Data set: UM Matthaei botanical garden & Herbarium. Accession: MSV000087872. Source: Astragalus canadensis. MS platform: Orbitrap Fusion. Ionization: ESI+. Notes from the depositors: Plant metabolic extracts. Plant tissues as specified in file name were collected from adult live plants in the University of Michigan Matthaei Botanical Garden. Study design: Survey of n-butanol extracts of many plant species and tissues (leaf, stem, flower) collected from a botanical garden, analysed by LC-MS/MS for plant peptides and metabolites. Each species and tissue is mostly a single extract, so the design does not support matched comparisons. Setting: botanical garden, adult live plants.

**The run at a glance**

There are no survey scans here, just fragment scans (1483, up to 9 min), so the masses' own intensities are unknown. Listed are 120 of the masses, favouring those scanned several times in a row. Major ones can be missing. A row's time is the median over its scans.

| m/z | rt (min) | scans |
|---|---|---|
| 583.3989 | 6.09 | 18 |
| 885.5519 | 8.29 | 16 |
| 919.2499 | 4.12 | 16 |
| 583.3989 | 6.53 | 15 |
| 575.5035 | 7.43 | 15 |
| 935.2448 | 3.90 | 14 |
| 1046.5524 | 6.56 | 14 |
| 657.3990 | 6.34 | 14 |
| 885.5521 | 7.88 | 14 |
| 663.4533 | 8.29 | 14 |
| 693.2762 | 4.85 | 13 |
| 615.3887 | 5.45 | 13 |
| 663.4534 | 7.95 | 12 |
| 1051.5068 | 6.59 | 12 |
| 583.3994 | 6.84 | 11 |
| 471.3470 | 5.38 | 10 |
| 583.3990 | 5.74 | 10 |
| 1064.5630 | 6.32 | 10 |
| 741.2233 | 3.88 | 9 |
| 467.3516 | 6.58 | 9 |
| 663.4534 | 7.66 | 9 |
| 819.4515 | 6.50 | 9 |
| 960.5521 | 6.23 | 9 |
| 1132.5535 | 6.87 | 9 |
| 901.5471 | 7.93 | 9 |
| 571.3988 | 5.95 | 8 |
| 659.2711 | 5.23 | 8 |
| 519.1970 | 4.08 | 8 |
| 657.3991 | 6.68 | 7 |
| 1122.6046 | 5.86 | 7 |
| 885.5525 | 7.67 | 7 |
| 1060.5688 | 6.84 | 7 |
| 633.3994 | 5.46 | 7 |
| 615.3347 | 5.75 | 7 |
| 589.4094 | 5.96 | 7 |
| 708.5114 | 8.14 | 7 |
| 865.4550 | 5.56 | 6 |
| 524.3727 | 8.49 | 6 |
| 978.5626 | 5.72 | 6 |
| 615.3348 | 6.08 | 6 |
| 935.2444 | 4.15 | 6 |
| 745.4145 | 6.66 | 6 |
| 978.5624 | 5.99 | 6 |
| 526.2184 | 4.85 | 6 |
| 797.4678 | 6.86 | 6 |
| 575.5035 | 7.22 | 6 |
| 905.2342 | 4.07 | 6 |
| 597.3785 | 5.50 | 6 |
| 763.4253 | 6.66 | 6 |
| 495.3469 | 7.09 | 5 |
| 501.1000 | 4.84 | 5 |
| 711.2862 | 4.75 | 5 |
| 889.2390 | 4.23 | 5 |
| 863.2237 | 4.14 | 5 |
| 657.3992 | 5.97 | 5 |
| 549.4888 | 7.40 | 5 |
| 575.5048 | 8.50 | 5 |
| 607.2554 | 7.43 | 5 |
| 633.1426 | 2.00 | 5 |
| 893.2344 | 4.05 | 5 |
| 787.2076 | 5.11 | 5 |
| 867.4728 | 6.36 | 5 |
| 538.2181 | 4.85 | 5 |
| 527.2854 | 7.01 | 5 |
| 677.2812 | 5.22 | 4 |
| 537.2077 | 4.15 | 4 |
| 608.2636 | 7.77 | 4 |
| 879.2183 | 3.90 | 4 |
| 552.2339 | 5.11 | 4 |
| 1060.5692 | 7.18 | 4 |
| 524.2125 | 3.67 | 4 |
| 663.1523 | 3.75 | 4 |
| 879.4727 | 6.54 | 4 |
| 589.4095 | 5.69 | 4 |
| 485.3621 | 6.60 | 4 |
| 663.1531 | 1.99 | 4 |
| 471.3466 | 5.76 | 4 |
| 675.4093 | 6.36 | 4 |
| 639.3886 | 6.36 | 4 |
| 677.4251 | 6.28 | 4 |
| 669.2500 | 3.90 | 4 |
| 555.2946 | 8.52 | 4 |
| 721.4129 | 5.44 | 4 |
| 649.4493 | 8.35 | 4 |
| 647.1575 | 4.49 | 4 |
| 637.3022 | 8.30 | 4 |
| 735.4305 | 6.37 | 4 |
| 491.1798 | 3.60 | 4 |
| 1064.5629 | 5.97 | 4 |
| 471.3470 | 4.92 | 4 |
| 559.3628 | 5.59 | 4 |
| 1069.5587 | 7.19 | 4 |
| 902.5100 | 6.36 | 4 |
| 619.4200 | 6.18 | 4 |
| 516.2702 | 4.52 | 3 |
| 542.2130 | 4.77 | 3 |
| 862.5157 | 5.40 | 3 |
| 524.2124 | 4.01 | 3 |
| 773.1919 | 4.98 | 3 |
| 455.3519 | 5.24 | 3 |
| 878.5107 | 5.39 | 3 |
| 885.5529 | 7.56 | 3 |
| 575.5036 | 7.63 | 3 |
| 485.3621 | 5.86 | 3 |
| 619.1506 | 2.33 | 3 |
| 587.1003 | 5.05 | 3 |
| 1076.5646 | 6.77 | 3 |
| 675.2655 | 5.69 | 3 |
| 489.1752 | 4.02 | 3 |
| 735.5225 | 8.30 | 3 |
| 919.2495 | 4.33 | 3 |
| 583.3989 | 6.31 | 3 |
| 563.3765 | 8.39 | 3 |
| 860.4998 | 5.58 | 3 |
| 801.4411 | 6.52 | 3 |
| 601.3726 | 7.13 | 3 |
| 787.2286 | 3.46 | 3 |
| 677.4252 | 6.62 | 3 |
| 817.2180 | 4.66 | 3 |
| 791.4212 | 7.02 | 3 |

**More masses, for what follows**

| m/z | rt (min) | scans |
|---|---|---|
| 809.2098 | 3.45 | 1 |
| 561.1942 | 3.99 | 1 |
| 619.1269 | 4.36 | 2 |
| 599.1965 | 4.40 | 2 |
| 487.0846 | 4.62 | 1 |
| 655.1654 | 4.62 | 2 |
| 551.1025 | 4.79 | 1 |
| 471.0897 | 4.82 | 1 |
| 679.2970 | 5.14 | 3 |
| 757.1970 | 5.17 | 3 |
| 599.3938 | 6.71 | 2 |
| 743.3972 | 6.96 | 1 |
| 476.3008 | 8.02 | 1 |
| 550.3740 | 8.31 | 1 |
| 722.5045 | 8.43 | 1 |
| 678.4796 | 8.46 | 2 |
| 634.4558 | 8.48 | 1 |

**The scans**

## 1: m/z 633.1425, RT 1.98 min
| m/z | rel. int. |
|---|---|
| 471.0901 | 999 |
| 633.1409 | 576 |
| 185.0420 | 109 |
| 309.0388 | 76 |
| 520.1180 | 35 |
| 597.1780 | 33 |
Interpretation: Likely kaempferol 3,7-di-O-glucoside, O=c1c(OC2OC(CO)C(O)C(O)C2O)c(-c2ccc(O)cc2)oc2cc(OC3OC(CO)C(O)C(O)C3O)cc(O)c12 or a close isomer (C27H30O16, [M+Na]+). Class: Flavonoids.
Structure candidates for C27H30O16 [M+Na]+, most likely first: 10% kaempferol 3,7-di-O-glucoside, O=c1c(OC2OC(CO)C(O)C(O)C2O)c(-c2ccc(O)cc2)oc2cc(OC3OC(CO)C(O)C(O)C3O)cc(O)c12 | 10% Cyanidin-3,5-di-O-glucoside, [O-]c1cc(-c2[o+]c3cc(O)cc(OC4OC(CO)C(O)C(O)C4O)c3cc2OC2OC(CO)C(O)C(O)C2O)ccc1O | 80% something else
Assigned peaks: 185.0420 C6H10NaO5+ | 309.0388 C15H10NaO6+ | 471.0901 C21H20NaO11+ (C6H10O5 lost) | 633.1409 precursor

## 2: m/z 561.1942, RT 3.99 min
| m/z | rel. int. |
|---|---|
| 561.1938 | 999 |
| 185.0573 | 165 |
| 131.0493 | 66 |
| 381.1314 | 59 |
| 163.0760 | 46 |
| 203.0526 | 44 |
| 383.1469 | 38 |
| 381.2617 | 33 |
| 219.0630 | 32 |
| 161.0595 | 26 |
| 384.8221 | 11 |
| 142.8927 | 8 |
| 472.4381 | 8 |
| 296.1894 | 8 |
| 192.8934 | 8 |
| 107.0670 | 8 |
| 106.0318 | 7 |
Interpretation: Tentatively COc1cc(C(O)C(CO)Oc2ccc(C=CCOC3OC(CO)C(O)C(O)C3O)cc2OC)ccc1O or a related isomer (C26H34O12, [M+Na]+).
Structure candidates for C26H34O12 [M+Na]+, most likely first: 14% COc1cc(C(O)C(CO)Oc2ccc(C=CCOC3OC(CO)C(O)C(O)C3O)cc2OC)ccc1O | 5% COc1cc(C(OC2OC(CO)C(O)C(O)C2O)C(CO)Oc2ccc(C=CCO)cc2OC)ccc1O | 81% something else
Assigned peaks: 131.0493 C9H7O+ | 161.0595 C10H9O2+ | 163.0760 C10H11O2+ | 185.0573 C10H10NaO2+ | 203.0526 C6H12NaO6+ | 219.0630 C10H12NaO4+ | 381.1314 C20H22NaO6+ (C6H12O6 lost) | 383.1469 C20H24NaO6+ (C6H10O6 lost) | 561.1938 precursor

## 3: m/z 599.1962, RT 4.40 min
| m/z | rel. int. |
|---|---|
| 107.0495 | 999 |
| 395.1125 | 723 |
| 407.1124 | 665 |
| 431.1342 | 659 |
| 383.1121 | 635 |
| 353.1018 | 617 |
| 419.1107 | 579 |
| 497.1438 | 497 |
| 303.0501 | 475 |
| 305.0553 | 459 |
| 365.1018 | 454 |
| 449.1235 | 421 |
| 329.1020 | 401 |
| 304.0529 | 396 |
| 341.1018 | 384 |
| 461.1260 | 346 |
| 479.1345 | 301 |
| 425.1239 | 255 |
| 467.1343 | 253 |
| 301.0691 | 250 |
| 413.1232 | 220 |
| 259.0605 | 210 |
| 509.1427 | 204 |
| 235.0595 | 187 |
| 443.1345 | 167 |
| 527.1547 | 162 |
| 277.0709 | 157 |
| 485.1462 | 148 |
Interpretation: Tentatively Phloretin + C-Hex, C-Hex, O=C(CCc1ccc(O)cc1)c1c(O)c(C2OC(CO)C(O)C(O)C2O)c(O)c(C2OC(CO)C(O)C(O)C2O)c1O (C27H34O15, [M+H]+). Class: Linear 1,3-diarylpropanoids.
Structure candidates for C27H34O15 [M+H]+, most likely first: 52% Phloretin + C-Hex, C-Hex, O=C(CCc1ccc(O)cc1)c1c(O)c(C2OC(CO)C(O)C(O)C2O)c(O)c(C2OC(CO)C(O)C(O)C2O)c1O | 3% O=C(CCc1cc(C2OC(CO)C(O)C(O)C2O)c(O)c(C2OC(CO)C(O)C(O)C2O)c1)c1c(O)cc(O)cc1O | 45% something else
Assigned peaks: 107.0495 C7H7O+ | 235.0595 C12H11O5+ | 259.0605 C14H11O5+ | 277.0709 C14H13O6+ | 303.0501 C15H11O7+ | 329.1020 C18H17O6+ | 341.1018 C19H17O6+ | 431.1342 C22H23O9+ (C5H12O6 lost) | 449.1235 C25H21O8+ | 467.1343 C25H23O9+ | 479.1345 C26H23O9+ | 485.1462 C25H25O10+ | 497.1438 C26H25O10+ | 527.1547 C27H27O11+

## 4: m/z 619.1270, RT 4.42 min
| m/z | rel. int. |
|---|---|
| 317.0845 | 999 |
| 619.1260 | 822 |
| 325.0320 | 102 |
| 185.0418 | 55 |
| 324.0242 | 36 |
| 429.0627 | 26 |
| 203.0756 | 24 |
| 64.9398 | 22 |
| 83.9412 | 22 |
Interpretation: Tentatively Quercetin 3-sambubioside, O=c1c(OC2OC(CO)C(O)C(O)C2OC2OCC(O)C(O)C2O)c(-c2ccc(O)c(O)c2)oc2cc(O)cc(O)c12 or a related isomer (C26H28O16, [M+Na]+). Class: Flavonoids.
Structure candidates for C26H28O16 [M+Na]+, most likely first: 29% Quercetin 3-sambubioside, O=c1c(OC2OC(CO)C(O)C(O)C2OC2OCC(O)C(O)C2O)c(-c2ccc(O)c(O)c2)oc2cc(O)cc(O)c12 | 5% Quercetin-3-O-vicianoside, O=c1c(OC2OC(COC3OCC(O)C(O)C3O)C(O)C(O)C2O)c(-c2ccc(O)c(O)c2)oc2cc(O)cc(O)c12 | 66% something else
Assigned peaks: 185.0418 C6H10NaO5+ | 317.0845 C11H18NaO9+ | 325.0320 C15H10NaO7+ | 619.1260 precursor

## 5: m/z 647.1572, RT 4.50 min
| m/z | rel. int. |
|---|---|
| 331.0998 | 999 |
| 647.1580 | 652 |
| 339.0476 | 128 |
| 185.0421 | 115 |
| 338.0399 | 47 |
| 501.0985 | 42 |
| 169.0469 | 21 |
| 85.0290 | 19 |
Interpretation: Likely isorhamnetin-3-O-rutinoside, COc1cc(-c2oc3cc(O)cc(O)c3c(=O)c2OC2OC(COC3OC(C)C(O)C(O)C3O)C(O)C(O)C2O)ccc1O or a close isomer (C28H32O16, [M+Na]+). Class: Flavonoids.
Assigned peaks: 185.0421 C6H10NaO5+ | 331.0998 C12H20NaO9+ | 339.0476 C16H12NaO7+ | 647.1580 precursor

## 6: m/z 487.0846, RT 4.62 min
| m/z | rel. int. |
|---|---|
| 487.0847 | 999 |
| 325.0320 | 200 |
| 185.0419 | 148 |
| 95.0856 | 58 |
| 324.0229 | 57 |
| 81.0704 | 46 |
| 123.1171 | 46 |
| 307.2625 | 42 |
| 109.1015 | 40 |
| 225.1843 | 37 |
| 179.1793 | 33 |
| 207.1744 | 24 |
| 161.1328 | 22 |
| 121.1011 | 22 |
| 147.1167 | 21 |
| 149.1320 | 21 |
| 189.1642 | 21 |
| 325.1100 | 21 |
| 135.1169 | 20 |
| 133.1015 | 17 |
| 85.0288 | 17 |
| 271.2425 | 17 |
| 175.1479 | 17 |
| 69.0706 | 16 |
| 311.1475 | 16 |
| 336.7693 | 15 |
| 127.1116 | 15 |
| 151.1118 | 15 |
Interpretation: Tentatively Hyperoside, O=c1c(OC2OC(CO)C(O)C(O)C2O)c(-c2ccc(O)c(O)c2)oc2cc(O)cc(O)c12 or a related isomer (C21H20O12, [M+Na]+). Class: Flavonoids.
Assigned peaks: 69.0706 C5H9+ | 81.0704 C6H9+ | 85.0288 C4H5O2+ | 95.0856 C7H11+ | 109.1015 C8H13+ | 121.1011 C9H13+ | 133.1015 C10H13+ | 135.1169 C10H15+ | 147.1167 C11H15+ | 151.1118 C10H15O+ | 185.0419 C6H10NaO5+ | 325.0320 C15H10NaO7+ (C6H10O5 lost) | 487.0847 precursor

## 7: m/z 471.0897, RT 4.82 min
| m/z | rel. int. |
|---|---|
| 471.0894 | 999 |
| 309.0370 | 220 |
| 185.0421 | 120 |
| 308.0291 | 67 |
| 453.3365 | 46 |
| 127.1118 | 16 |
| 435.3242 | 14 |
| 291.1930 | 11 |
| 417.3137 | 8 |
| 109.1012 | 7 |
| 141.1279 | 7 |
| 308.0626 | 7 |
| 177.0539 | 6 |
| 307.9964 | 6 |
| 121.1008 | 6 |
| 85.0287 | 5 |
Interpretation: Likely Kaempferol-3-O-glucoside, O=c1c(OC2OC(CO)C(O)C(O)C2O)c(-c2ccc(O)cc2)oc2cc(O)cc(O)c12 or a close isomer (C21H20O11, [M+Na]+). Class: Flavonoids.
Assigned peaks: 185.0421 C6H10NaO5+ | 308.0291 C15H9NaO6+• | 309.0370 C15H10NaO6+ (C6H10O5 lost) | 471.0894 precursor

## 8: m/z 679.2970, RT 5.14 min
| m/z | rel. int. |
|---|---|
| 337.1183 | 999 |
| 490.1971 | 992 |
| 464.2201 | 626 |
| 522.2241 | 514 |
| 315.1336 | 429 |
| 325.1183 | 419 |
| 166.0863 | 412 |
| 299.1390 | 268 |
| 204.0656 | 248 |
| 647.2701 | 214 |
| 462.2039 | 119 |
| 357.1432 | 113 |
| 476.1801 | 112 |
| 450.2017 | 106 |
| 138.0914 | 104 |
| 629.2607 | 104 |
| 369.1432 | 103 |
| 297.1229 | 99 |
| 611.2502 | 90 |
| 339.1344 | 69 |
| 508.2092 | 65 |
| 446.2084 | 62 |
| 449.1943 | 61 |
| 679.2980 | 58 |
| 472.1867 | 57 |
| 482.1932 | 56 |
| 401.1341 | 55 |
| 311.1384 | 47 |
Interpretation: Tentatively Hv-NCC-1, COC(=O)C1C(=O)c2c([nH]c(Cc3[nH]c(C=O)c(C)c3CCO)c2C)C1c1[nH]c(CC2NC(=O)C(C(O)CO)=C2C)c(C)c1CCC(=O)O (C35H42N4O10, [M+H]+). Class: Tetrapyrroles and derivatives.
Structure candidates for C35H42N4O10 [M+H]+, most likely first: 66% Hv-NCC-1, COC(=O)C1C(=O)c2c([nH]c(Cc3[nH]c(C=O)c(C)c3CCO)c2C)C1c1[nH]c(CC2NC(=O)C(C(O)CO)=C2C)c(C)c1CCC(=O)O | 34% something else
Assigned peaks: 138.0914 C8H12NO+ | 166.0863 C9H12NO2+ | 204.0656 C11H10NO3+ | 297.1229 C17H17N2O3+ | 299.1390 C17H19N2O3+ | 311.1384 C18H19N2O3+ | 315.1336 C17H19N2O4+ | 325.1183 C18H17N2O4+ | 337.1183 C19H17N2O4+ | 339.1344 C19H19N2O4+ | 401.1341 C20H21N2O7+ | 446.2084 C26H28N3O4+ | 449.1943 C22H29N2O8+ | 450.2017 C25H28N3O5+ | 462.2039 C26H28N3O5+ | 464.2201 C26H30N3O5+ | 472.1867 C27H26N3O5+ | 476.1801 C23H28N2O9+• | 482.1932 C25H28N3O7+ (C10H15NO3 lost) | 490.1971 C27H28N3O6+ (C8H15NO4 lost) | 508.2092 C27H30N3O7+ (C8H13NO3 lost) | 522.2241 C28H32N3O7+ (C7H11NO3 lost) | 611.2502 C34H35N4O7+ | 629.2607 C34H37N4O8+ | 647.2701 C34H39N4O9+ (CH4O lost) | 679.2980 precursor

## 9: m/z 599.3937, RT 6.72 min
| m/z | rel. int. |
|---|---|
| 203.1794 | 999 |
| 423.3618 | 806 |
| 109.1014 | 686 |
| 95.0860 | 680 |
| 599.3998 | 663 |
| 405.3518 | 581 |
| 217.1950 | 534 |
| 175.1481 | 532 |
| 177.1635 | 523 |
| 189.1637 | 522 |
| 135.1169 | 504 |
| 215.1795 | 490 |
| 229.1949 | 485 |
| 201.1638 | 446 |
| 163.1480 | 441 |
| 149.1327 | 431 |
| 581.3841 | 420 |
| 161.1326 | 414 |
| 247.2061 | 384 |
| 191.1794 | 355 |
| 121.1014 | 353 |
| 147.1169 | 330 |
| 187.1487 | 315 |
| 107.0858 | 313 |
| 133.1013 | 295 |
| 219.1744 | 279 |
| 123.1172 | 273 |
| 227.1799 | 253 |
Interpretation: Level 2: C36H54O7 | [M+H]+ | CC(=O)OCC1(C)C(OC(C)=O)CCC2(C)CC3CCC4=C(CC(=O)C5C4(C)CCC(OC(C)=O)C5(C)C)CC3(C)CC21 Alternative with the same formula: CC(=O)OCC1(C)C(OC(C)=O)CCC2(C)CC3CCC4C(=CC(=O)C5C(C)(C)C(OC(C)=O)CCC45C)CC3(C)CC21.
Assigned peaks: 95.0860 C7H11+ | 107.0858 C8H11+ | 109.1014 C8H13+ | 121.1014 C9H13+ | 133.1013 C10H13+ | 135.1169 C10H15+ | 147.1169 C11H15+ | 149.1327 C11H17+ | 161.1326 C12H17+ | 163.1480 C12H19+ | 175.1481 C13H19+ | 177.1635 C13H21+ | 187.1487 C14H19+ | 189.1637 C14H21+ | 191.1794 C14H23+ | 201.1638 C15H21+ | 203.1794 C15H23+ | 215.1795 C16H23+ | 217.1950 C16H25+ | 219.1744 C15H23O+ | 227.1799 C17H23+ | 229.1949 C17H25+ | 247.2061 C17H27O+ | 405.3518 C30H45+ (C6H10O7 lost) | 423.3618 C30H47O+ (C6H8O6 lost) | 581.3841 C36H53O6+ (H2O lost) | 599.3998 precursor

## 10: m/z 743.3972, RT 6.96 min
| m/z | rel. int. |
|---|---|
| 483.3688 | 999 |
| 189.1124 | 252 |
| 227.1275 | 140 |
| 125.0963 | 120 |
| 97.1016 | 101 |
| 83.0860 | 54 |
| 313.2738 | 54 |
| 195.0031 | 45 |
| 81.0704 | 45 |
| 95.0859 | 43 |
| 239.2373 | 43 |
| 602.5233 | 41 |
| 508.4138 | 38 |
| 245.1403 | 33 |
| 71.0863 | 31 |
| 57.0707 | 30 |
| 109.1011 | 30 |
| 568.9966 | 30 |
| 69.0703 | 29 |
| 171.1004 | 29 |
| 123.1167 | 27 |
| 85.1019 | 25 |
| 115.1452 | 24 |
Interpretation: Tentatively the lipid PI 25:1;O2 (C34H63O15P, [M+H]+).
Assigned peaks: 81.0704 C6H9+ | 83.0860 C6H11+ | 95.0859 C7H11+ | 97.1016 C7H13+ | 125.0963 C8H13O+ | 189.1124 C9H17O4+ | 227.1275 C12H19O4+ | 239.2373 C16H31O+ | 313.2738 C19H37O3+ | 483.3688 C28H51O6+

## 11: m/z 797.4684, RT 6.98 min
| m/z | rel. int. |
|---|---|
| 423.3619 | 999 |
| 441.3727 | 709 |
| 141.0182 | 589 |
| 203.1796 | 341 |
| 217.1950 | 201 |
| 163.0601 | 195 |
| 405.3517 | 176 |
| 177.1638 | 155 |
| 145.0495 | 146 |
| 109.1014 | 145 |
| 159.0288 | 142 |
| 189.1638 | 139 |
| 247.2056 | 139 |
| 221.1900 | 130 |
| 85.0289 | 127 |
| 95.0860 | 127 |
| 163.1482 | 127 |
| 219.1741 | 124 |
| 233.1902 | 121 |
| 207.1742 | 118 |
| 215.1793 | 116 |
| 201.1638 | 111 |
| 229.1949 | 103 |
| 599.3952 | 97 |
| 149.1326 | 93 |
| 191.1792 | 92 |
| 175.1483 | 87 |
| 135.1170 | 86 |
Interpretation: Tentatively Soyasaponin III, CC1(C)CC(O)C2(C)CCC3(C)C(=CCC4C5(C)CCC(OC6OC(C(=O)O)C(O)C(O)C6OC6OC(CO)C(O)C(O)C6O)C(C)(CO)C5CCC43C)C2C1 or a related isomer (C42H68O14, [M+H]+).
Structure candidates for C42H68O14 [M+H]+, most likely first: 29% Soyasaponin III, CC1(C)CC(O)C2(C)CCC3(C)C(=CCC4C5(C)CCC(OC6OC(C(=O)O)C(O)C(O)C6OC6OC(CO)C(O)C(O)C6O)C(C)(CO)C5CCC43C)C2C1 | 71% something else
Assigned peaks: 85.0289 C4H5O2+ | 95.0860 C7H11+ | 109.1014 C8H13+ | 135.1170 C10H15+ | 141.0182 C6H5O4+ | 145.0495 C6H9O4+ | 149.1326 C11H17+ | 159.0288 C6H7O5+ | 163.0601 C6H11O5+ | 163.1482 C12H19+ | 175.1483 C13H19+ | 177.1638 C13H21+ | 189.1638 C14H21+ | 191.1792 C14H23+ | 201.1638 C15H21+ | 203.1796 C15H23+ | 207.1742 C14H23O+ | 215.1793 C16H23+ | 217.1950 C16H25+ | 219.1741 C15H23O+ | 221.1900 C15H25O+ | 229.1949 C17H25+ | 233.1902 C16H25O+ | 247.2056 C17H27O+ | 405.3517 C30H45+ | 423.3619 C30H47O+ | 441.3727 C30H49O2+ | 599.3952 C36H55O7+ (C6H14O7 lost)

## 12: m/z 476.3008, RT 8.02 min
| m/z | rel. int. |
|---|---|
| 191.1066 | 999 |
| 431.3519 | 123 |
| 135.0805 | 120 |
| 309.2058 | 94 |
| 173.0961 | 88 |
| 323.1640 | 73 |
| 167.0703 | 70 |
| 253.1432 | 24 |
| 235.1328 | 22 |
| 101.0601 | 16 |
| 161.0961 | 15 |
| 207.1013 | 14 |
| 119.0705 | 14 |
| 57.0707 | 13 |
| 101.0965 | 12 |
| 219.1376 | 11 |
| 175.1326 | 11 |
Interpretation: Likely CCCCOCCOCC(O)COc1ccc(C(C)(C)c2ccc(OCC3CO3)cc2)cc1 (C27H38O6, [M+NH4]+). Class: Benzene and substituted derivatives.
Structure candidates for C27H38O6 [M+NH4]+, most likely first: 77% CCCCOCCOCC(O)COc1ccc(C(C)(C)c2ccc(OCC3CO3)cc2)cc1 | 23% something else
Assigned peaks: 135.0805 C9H11O+ | 167.0703 C9H11O3+ | 173.0961 C12H13O+ | 191.1066 C12H15O2+ (piece *C(C)(C)c1ccc(OCC2CO2)cc1) | 309.2058 C18H29O4+ (piece *C(C)(C)c1ccc(OCC(O)COCCOCCCC)cc1)

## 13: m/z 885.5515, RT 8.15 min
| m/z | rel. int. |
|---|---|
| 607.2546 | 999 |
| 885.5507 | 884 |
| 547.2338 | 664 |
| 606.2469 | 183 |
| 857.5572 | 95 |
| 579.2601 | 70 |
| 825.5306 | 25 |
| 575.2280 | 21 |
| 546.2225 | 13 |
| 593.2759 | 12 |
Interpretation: Tentatively Pheophytin-b, C=Cc1c(C)c2cc3nc(c4c5[nH]c(cc6nc(cc1[nH]2)C(C=O)=C6CC)c(C)c5C(=O)C4C(=O)OC)C(CCC(=O)OCC=C(C)CCCC(C)CCCC(C)CCCC(C)C)C3C or a related isomer (C55H72N4O6, [M+H]+). Class: Tetrapyrroles and derivatives.
Assigned peaks: 547.2338 C33H31N4O4+ | 579.2601 C34H35N4O5+ | 606.2469 C35H34N4O6+• | 607.2546 C35H35N4O6+ | 857.5572 C54H73N4O5+ (CO lost) | 885.5507 precursor

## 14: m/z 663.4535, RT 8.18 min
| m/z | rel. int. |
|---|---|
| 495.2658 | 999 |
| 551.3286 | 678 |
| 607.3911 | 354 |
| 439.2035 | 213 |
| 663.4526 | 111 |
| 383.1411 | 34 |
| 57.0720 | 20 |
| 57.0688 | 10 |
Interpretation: Tris(2,4-di-tert-butylphenyl)phosphate, C42H63O4P, [M+H]+, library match (level 2). SMILES CC(C)(C)c1ccc(OP(=O)(Oc2ccc(C(C)(C)C)cc2C(C)(C)C)Oc2ccc(C(C)(C)C)cc2C(C)(C)C)c(C(C)(C)C)c1. Compound class: Organic phosphoric acids and derivatives.
Assigned peaks: 383.1411 C22H24O4P+ | 439.2035 C26H32O4P+ | 495.2658 C30H40O4P+ (C12H24 lost) | 551.3286 C34H48O4P+ (C8H16 lost) | 607.3911 C38H56O4P+ (C4H8 lost) | 663.4526 precursor

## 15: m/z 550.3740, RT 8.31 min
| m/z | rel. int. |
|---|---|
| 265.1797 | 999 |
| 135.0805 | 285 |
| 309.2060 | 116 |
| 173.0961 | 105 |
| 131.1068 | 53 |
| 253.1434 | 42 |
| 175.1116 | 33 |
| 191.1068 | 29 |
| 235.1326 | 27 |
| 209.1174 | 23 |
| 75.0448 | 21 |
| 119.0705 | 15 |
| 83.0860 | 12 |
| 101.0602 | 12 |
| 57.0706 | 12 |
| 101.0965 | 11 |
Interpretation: Tentatively CCCCOCCOCC(O)COc1ccc(C(C)(C)c2ccc(OCC(O)COCCCC)cc2)cc1 (C31H48O7, [M+NH4]+). Class: Benzene and substituted derivatives.
Structure candidates for C31H48O7 [M+NH4]+, most likely first: 65% CCCCOCCOCC(O)COc1ccc(C(C)(C)c2ccc(OCC(O)COCCCC)cc2)cc1 | 3% CC(C)COCCOCC(O)COc1ccc(C(C)(C)c2ccc(OCC(O)COCC(C)C)cc2)cc1 (in silico) | 32% something else
Assigned peaks: 131.1068 C7H15O2+ | 135.0805 C9H11O+ | 173.0961 C12H13O+ | 253.1434 C14H21O4+ | 265.1797 C16H25O3+ | 309.2060 C18H29O4+

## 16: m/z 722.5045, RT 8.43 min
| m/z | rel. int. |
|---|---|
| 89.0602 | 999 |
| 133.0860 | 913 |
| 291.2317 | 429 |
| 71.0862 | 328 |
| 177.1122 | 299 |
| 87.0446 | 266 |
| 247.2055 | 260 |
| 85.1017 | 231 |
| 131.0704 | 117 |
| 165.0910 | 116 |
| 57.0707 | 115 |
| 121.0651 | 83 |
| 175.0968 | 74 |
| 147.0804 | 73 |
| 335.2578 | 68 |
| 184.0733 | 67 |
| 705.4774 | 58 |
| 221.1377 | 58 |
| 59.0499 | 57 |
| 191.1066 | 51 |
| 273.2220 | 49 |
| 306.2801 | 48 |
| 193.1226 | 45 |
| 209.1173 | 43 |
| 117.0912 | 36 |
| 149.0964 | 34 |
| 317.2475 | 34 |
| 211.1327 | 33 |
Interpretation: Tentatively CCCCCCCCCc1ccc(OCCOCCOCCOCCOCCOCCOCCOCCOCCOCCOCCO)cc1 or a related isomer (C37H68O12, [M+NH4]+). Class: Phenol ethers.
Structure candidates for C37H68O12 [M+NH4]+, most likely first: 37% CCCCCCCCCc1ccc(OCCOCCOCCOCCOCCOCCOCCOCCOCCOCCOCCO)cc1 | 11% CCCCCCC(C)(C)c1ccc(OCCOCCOCCOCCOCCOCCOCCOCCOCCOCCOCCO)cc1 | 6% CCC(C)CCC(CC)c1ccc(OCCOCCOCCOCCOCCOCCOCCOCCOCCOCCOCCO)cc1 | 46% something else
Assigned peaks: 57.0707 C4H9+ | 59.0499 C3H7O+ | 71.0862 C5H11+ | 85.1017 C6H13+ | 87.0446 C4H7O2+ | 89.0602 C4H9O2+ | 121.0651 C8H9O+ | 131.0704 C6H11O3+ | 133.0860 C6H13O3+ | 147.0804 C10H11O+ | 165.0910 C10H13O2+ | 175.0968 C8H15O4+ | 177.1122 C8H17O4+ | 191.1066 C12H15O2+ | 193.1226 C12H17O2+ | 209.1173 C12H17O3+ | 247.2055 C17H27O+ | 273.2220 C19H29O+ | 291.2317 C19H31O2+ | 306.2801 C20H36NO+ | 335.2578 C21H35O3+ | 705.4774 C37H69O12+ (NH3 lost)

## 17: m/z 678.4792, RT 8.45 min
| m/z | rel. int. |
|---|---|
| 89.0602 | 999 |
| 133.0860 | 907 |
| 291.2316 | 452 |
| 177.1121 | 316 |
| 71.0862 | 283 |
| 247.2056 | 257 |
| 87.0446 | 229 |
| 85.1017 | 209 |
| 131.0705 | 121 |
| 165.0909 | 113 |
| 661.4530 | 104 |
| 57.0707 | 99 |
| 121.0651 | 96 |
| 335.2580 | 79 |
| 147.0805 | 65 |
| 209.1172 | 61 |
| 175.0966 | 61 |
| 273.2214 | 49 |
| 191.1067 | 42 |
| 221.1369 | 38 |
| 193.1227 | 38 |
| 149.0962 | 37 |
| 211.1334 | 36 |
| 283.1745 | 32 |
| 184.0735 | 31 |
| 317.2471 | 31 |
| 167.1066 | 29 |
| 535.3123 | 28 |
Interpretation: Tentatively CCCCCCCCCc1ccc(OCCOCCOCCOCCOCCOCCOCCOCCOCCOCCO)cc1 or a related isomer (C35H64O11, [M+NH4]+). Class: Phenol ethers.
Structure candidates for C35H64O11 [M+NH4]+, most likely first: 18% CCCCCCCCCc1ccc(OCCOCCOCCOCCOCCOCCOCCOCCOCCOCCO)cc1 | 14% CCCCCCC(C)(C)c1ccc(OCCOCCOCCOCCOCCOCCOCCOCCOCCOCCO)cc1 | 6% CC(C)CC(C)CC(C)c1ccc(OCCOCCOCCOCCOCCOCCOCCOCCOCCOCCO)cc1 | 62% something else
Assigned peaks: 57.0707 C4H9+ | 71.0862 C5H11+ | 85.1017 C6H13+ | 87.0446 C4H7O2+ | 89.0602 C4H9O2+ | 121.0651 C8H9O+ | 131.0705 C6H11O3+ | 133.0860 C6H13O3+ | 147.0805 C10H11O+ | 165.0909 C10H13O2+ | 175.0966 C8H15O4+ | 177.1121 C8H17O4+ | 191.1067 C12H15O2+ | 209.1172 C12H17O3+ | 247.2056 C17H27O+ | 273.2214 C19H29O+ | 291.2316 C19H31O2+ | 335.2580 C21H35O3+ | 661.4530 C35H65O11+ (NH3 lost)

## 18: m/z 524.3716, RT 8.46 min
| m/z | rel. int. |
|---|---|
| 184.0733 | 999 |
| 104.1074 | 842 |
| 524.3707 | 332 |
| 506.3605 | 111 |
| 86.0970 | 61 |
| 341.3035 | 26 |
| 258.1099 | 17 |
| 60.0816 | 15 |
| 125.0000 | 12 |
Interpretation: Fragments are those of a lysophosphatidylcholine. Mass fits LPC 18:0, C26H54NO7P, as [M+H]+.
Assigned peaks: 86.0970 C5H12N+ | 104.1074 C5H14NO+ | 184.0733 C5H15NO4P+ | 506.3605 C26H53NO6P+ (H2O lost) | 524.3707 precursor

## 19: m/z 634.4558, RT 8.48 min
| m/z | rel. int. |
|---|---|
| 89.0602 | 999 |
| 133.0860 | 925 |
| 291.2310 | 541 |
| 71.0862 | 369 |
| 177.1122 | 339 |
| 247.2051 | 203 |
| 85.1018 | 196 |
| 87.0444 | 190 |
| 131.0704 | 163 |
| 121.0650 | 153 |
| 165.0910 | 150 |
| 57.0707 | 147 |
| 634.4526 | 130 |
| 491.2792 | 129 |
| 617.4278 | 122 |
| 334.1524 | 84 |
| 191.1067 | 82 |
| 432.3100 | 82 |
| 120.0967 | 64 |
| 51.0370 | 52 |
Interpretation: Putatively Nonoxynol-9 (C33H60O10, [M+NH4]+): c1cc(OCCOCCOCCOCCOCCOCCOCCOCCOCCO)ccc1CCCCCCCCC. Compound class: Benzenoids / Phenol ethers.
Assigned peaks: 57.0707 C4H9+ (piece *CCCC) | 71.0862 C5H11+ (piece *CCCCC) | 85.1018 C6H13+ (piece *CCCCCC) | 87.0444 C4H7O2+ | 89.0602 C4H9O2+ (piece *CCOCCO) | 121.0650 C8H9O+ | 131.0704 C6H11O3+ | 133.0860 C6H13O3+ (piece *CCOCCOCCO) | 165.0910 C10H13O2+ | 177.1122 C8H17O4+ (piece *CCOCCOCCOCCO) | 191.1067 C12H15O2+ | 247.2051 C17H27O+ (piece *CCOc1ccc(CCCCCCCCC)cc1) | 617.4278 C33H61O10+ (NH3 lost) | 634.4526 precursor

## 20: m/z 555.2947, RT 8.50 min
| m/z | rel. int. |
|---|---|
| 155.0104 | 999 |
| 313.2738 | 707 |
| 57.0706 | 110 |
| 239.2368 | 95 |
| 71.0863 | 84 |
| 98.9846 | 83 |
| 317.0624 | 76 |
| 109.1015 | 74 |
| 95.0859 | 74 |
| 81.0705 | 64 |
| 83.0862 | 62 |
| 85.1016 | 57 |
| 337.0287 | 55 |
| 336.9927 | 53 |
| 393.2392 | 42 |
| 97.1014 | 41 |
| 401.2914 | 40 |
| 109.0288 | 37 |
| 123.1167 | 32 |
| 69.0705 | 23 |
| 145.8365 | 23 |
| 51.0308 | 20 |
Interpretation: [M+H-H2O]+ of LPI 16:0, C25H49O12P.
Assigned peaks: 57.0706 C4H9+ | 71.0863 C5H11+ | 81.0705 C6H9+ | 83.0862 C6H11+ | 85.1016 C6H13+ | 95.0859 C7H11+ | 97.1014 C7H13+ | 98.9846 H4O4P+ | 109.1015 C8H13+ | 155.0104 C3H8O5P+ | 239.2368 C16H31O+ | 313.2738 C19H37O3+ | 317.0624 C9H18O10P+ | 393.2392 C19H38O6P+ (C6H10O5 lost)

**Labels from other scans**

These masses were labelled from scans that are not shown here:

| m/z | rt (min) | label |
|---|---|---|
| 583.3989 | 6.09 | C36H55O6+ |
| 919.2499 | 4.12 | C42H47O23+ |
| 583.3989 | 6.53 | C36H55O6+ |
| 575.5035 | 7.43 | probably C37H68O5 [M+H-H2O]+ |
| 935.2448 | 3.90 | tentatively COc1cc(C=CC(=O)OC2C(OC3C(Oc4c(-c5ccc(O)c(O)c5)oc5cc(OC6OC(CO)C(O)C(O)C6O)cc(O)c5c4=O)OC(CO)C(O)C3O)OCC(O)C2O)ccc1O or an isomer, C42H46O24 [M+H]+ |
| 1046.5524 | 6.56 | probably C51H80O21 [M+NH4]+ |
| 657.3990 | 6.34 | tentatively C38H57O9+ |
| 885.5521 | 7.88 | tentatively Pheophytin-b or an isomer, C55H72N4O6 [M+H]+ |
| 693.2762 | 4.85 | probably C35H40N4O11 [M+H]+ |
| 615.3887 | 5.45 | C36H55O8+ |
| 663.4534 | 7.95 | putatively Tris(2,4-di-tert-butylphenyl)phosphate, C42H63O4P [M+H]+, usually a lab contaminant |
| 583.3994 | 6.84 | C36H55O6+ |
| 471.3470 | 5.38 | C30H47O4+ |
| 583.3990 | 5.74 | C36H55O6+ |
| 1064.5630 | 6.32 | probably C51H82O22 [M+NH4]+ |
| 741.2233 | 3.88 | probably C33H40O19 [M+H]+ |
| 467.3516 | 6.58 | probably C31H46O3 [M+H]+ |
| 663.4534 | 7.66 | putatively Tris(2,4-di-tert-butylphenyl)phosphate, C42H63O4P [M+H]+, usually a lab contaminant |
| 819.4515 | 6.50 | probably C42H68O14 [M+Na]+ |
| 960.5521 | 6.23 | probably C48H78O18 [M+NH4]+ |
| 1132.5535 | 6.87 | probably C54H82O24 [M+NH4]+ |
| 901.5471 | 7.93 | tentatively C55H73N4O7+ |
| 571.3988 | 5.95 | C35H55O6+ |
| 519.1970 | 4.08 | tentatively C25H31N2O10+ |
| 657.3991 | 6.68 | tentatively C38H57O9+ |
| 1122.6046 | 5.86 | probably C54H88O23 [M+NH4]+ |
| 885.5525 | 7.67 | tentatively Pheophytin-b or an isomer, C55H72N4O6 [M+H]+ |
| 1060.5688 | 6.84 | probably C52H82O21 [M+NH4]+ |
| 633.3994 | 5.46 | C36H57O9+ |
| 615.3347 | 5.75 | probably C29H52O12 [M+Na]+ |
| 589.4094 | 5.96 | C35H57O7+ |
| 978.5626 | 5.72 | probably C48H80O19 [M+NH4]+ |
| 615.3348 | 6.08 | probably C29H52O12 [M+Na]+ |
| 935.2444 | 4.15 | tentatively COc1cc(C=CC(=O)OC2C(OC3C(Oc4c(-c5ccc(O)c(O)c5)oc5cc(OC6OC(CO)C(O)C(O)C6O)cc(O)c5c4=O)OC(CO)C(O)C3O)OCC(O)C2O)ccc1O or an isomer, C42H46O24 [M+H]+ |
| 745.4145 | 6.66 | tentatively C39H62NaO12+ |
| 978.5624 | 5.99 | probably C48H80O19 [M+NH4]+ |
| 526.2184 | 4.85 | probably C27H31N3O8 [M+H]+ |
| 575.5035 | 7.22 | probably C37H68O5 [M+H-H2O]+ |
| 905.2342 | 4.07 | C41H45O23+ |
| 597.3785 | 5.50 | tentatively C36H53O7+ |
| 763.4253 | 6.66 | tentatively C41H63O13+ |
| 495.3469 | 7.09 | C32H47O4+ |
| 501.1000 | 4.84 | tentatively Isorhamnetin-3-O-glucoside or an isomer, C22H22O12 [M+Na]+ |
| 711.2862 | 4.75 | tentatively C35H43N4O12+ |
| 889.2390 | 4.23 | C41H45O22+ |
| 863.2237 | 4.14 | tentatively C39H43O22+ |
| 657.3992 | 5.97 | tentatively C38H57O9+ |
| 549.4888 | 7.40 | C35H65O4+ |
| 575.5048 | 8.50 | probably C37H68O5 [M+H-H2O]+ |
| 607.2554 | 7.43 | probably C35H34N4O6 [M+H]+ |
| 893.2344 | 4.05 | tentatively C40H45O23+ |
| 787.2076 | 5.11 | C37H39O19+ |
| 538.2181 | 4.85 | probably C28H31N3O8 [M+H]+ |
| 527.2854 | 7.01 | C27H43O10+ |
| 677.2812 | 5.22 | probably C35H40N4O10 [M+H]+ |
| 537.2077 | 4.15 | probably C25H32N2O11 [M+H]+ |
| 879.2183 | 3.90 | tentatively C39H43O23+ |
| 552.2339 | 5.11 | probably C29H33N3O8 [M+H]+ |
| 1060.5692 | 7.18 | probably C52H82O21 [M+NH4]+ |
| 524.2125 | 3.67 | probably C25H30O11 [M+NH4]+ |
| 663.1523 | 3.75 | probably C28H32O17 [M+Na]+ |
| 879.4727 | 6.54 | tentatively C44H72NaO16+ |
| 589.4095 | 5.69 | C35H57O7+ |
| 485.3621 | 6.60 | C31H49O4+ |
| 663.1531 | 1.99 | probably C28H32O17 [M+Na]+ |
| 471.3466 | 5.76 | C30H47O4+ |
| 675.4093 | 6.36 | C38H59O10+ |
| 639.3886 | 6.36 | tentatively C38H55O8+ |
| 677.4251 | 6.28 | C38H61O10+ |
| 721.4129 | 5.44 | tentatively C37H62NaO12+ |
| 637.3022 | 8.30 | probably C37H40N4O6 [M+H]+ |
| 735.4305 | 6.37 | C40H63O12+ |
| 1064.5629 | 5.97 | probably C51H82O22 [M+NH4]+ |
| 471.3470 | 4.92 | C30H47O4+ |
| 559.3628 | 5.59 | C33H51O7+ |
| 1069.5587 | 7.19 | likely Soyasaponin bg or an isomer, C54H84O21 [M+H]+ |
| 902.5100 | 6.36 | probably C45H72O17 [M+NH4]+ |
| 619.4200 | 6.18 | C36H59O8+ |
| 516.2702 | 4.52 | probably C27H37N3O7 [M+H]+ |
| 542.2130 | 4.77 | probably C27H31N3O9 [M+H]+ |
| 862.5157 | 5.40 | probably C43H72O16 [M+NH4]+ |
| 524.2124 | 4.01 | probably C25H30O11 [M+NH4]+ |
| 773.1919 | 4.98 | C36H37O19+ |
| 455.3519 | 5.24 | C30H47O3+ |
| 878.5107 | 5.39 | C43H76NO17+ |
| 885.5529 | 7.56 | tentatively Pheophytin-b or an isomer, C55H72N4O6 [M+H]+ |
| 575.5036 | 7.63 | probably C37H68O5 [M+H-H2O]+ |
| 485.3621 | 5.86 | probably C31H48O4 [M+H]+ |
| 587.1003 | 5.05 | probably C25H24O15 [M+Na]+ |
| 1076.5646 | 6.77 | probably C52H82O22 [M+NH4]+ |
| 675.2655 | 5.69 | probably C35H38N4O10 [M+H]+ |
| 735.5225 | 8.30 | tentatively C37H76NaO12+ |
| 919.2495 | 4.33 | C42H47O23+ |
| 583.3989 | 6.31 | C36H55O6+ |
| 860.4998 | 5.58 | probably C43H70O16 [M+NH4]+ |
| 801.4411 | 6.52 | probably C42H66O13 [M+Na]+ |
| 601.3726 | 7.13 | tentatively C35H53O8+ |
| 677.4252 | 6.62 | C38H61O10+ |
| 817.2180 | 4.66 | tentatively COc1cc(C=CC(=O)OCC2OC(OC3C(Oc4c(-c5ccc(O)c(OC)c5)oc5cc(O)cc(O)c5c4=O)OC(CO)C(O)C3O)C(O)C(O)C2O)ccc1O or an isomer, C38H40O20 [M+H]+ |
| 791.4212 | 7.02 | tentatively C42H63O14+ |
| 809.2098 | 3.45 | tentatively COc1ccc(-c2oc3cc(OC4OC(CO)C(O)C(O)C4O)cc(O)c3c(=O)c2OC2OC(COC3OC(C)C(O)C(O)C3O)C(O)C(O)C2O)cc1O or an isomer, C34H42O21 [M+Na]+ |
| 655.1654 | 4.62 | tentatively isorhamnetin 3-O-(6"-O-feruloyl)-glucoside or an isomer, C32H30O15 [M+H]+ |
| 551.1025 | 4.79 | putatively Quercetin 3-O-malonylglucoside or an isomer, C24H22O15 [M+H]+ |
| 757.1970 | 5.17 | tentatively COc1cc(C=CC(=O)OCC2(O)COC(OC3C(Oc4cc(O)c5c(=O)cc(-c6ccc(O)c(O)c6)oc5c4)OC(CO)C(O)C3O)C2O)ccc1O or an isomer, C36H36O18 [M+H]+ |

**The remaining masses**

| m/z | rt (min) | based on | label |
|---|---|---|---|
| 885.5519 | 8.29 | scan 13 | tentatively Pheophytin-b or an isomer, C55H72N4O6 [M+H]+ |
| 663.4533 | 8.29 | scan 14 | putatively Tris(2,4-di-tert-butylphenyl)phosphate, C42H63O4P [M+H]+, usually a lab contaminant |
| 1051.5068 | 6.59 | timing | probably [M+Na]+ of the molecule that gives 1046.5524 (C51H80O21) |
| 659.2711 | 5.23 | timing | probably [M+H-H2O]+ of the molecule that gives 677.2812 (C35H40N4O10) |
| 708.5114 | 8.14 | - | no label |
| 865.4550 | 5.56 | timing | probably [M+Na]+ of the molecule that gives 860.4998 (C43H70O16) |
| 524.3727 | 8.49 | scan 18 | LPC 18:0, C26H54NO7P [M+H]+ |
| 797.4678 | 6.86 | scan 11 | tentatively Soyasaponin III or an isomer, C42H68O14 [M+H]+ |
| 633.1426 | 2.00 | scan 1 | likely kaempferol 3,7-di-O-glucoside or an isomer, C27H30O16 [M+Na]+ |
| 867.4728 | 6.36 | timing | probably [M+H-H2O]+ of the molecule that gives 902.5100 (C45H72O17) |
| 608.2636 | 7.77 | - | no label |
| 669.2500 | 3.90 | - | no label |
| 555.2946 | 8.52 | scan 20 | LPI 16:0, C25H49O12P [M+H-H2O]+ |
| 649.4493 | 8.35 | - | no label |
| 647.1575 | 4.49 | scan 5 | likely isorhamnetin-3-O-rutinoside or an isomer, C28H32O16 [M+Na]+ |
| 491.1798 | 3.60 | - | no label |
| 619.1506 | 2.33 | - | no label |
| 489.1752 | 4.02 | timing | probably [M+H-H2O]+ of the molecule that gives 524.2124 (C25H30O11) |
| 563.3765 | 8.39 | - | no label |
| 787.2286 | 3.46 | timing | probably [M+H]+ of the molecule that gives 809.2098 (C34H42O21) |
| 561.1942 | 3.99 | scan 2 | tentatively COc1cc(C(O)C(CO)Oc2ccc(C=CCOC3OC(CO)C(O)C(O)C3O)cc2OC)ccc1O or an isomer, C26H34O12 [M+Na]+ |
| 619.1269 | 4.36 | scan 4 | tentatively Quercetin 3-sambubioside or an isomer, C26H28O16 [M+Na]+ |
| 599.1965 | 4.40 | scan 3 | tentatively Phloretin + C-Hex, C-Hex, C27H34O15 [M+H]+ |
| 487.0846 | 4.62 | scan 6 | tentatively Hyperoside or an isomer, C21H20O12 [M+Na]+ |
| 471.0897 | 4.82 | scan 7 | likely Kaempferol-3-O-glucoside or an isomer, C21H20O11 [M+Na]+ |
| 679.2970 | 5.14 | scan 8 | tentatively Hv-NCC-1, C35H42N4O10 [M+H]+ |
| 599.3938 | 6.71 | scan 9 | putatively CC(=O)OCC1(C)C(OC(C)=O)CCC2(C)CC3CCC4=C(CC(=O)C5C4(C)CCC(OC(C)=O)C5(C)C)CC3(C)CC21 or an isomer, C36H54O7 [M+H]+ |
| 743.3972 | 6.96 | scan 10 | tentatively PI 25:1;O2, C34H63O15P [M+H]+ |
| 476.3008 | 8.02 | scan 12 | likely CCCCOCCOCC(O)COc1ccc(C(C)(C)c2ccc(OCC3CO3)cc2)cc1, C27H38O6 [M+NH4]+, usually a lab contaminant |
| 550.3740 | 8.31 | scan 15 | tentatively CCCCOCCOCC(O)COc1ccc(C(C)(C)c2ccc(OCC(O)COCCCC)cc2)cc1, C31H48O7 [M+NH4]+, usually a lab contaminant |
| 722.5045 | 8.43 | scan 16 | tentatively CCCCCCCCCc1ccc(OCCOCCOCCOCCOCCOCCOCCOCCOCCOCCOCCO)cc1 or an isomer, C37H68O12 [M+NH4]+, usually a lab contaminant |
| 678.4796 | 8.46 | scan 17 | tentatively CCCCCCCCCc1ccc(OCCOCCOCCOCCOCCOCCOCCOCCOCCOCCO)cc1 or an isomer, C35H64O11 [M+NH4]+, usually a lab contaminant |
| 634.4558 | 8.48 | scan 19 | putatively Nonoxynol-9, C33H60O10 [M+NH4]+, usually a lab contaminant |

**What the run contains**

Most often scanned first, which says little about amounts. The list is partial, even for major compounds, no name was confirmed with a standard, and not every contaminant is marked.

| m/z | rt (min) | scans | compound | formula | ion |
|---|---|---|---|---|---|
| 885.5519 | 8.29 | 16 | tentatively Pheophytin-b or an isomer | C55H72N4O6 | [M+H]+ |
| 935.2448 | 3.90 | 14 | tentatively COc1cc(C=CC(=O)OC2C(OC3C(Oc4c(-c5ccc(O)c(O)c5)oc5cc(OC6OC(CO)C(O)C(O)C6O)cc(O)c5c4=O)OC(CO)C(O)C3O)OCC(O)C2O)ccc1O or an isomer | C42H46O24 | [M+H]+ |
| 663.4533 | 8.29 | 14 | putatively Tris(2,4-di-tert-butylphenyl)phosphate, usually a lab contaminant | C42H63O4P | [M+H]+ |
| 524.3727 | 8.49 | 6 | LPC 18:0 | C26H54NO7P | [M+H]+ |
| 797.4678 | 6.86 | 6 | tentatively Soyasaponin III or an isomer | C42H68O14 | [M+H]+ |
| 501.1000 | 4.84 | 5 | tentatively Isorhamnetin-3-O-glucoside or an isomer | C22H22O12 | [M+Na]+ |
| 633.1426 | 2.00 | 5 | likely kaempferol 3,7-di-O-glucoside or an isomer | C27H30O16 | [M+Na]+ |
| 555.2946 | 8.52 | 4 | LPI 16:0 | C25H49O12P | [M+H-H2O]+ |
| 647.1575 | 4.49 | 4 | likely isorhamnetin-3-O-rutinoside or an isomer | C28H32O16 | [M+Na]+ |
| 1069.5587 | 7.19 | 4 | likely Soyasaponin bg or an isomer | C54H84O21 | [M+H]+ |
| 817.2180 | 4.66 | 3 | tentatively COc1cc(C=CC(=O)OCC2OC(OC3C(Oc4c(-c5ccc(O)c(OC)c5)oc5cc(O)cc(O)c5c4=O)OC(CO)C(O)C3O)C(O)C(O)C2O)ccc1O or an isomer | C38H40O20 | [M+H]+ |
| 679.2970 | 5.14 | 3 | tentatively Hv-NCC-1 | C35H42N4O10 | [M+H]+ |
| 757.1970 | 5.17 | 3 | tentatively COc1cc(C=CC(=O)OCC2(O)COC(OC3C(Oc4cc(O)c5c(=O)cc(-c6ccc(O)c(O)c6)oc5c4)OC(CO)C(O)C3O)C2O)ccc1O or an isomer | C36H36O18 | [M+H]+ |
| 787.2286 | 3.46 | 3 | tentatively COc1ccc(-c2oc3cc(OC4OC(CO)C(O)C(O)C4O)cc(O)c3c(=O)c2OC2OC(COC3OC(C)C(O)C(O)C3O)C(O)C(O)C2O)cc1O or an isomer | C34H42O21 | probably [M+H]+ |
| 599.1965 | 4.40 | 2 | tentatively Phloretin + C-Hex, C-Hex | C27H34O15 | [M+H]+ |
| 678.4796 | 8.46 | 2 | tentatively CCCCCCCCCc1ccc(OCCOCCOCCOCCOCCOCCOCCOCCOCCOCCO)cc1 or an isomer, usually a lab contaminant | C35H64O11 | [M+NH4]+ |
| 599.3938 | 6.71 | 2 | putatively CC(=O)OCC1(C)C(OC(C)=O)CCC2(C)CC3CCC4=C(CC(=O)C5C4(C)CCC(OC(C)=O)C5(C)C)CC3(C)CC21 or an isomer | C36H54O7 | [M+H]+ |
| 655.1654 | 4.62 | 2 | tentatively isorhamnetin 3-O-(6"-O-feruloyl)-glucoside or an isomer | C32H30O15 | [M+H]+ |
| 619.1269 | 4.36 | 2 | tentatively Quercetin 3-sambubioside or an isomer | C26H28O16 | [M+Na]+ |
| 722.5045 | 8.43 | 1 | tentatively CCCCCCCCCc1ccc(OCCOCCOCCOCCOCCOCCOCCOCCOCCOCCOCCO)cc1 or an isomer, usually a lab contaminant | C37H68O12 | [M+NH4]+ |
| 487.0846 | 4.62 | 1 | tentatively Hyperoside or an isomer | C21H20O12 | [M+Na]+ |
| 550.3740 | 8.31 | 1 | tentatively CCCCOCCOCC(O)COc1ccc(C(C)(C)c2ccc(OCC(O)COCCCC)cc2)cc1, usually a lab contaminant | C31H48O7 | [M+NH4]+ |
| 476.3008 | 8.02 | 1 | likely CCCCOCCOCC(O)COc1ccc(C(C)(C)c2ccc(OCC3CO3)cc2)cc1, usually a lab contaminant | C27H38O6 | [M+NH4]+ |
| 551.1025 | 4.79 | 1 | putatively Quercetin 3-O-malonylglucoside or an isomer | C24H22O15 | [M+H]+ |
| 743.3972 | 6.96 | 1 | tentatively PI 25:1;O2 | C34H63O15P | [M+H]+ |
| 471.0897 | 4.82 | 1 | likely Kaempferol-3-O-glucoside or an isomer | C21H20O11 | [M+Na]+ |
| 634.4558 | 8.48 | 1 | putatively Nonoxynol-9, usually a lab contaminant | C33H60O10 | [M+NH4]+ |
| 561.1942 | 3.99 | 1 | tentatively COc1cc(C(O)C(CO)Oc2ccc(C=CCOC3OC(CO)C(O)C(O)C3O)cc2OC)ccc1O or an isomer | C26H34O12 | [M+Na]+ |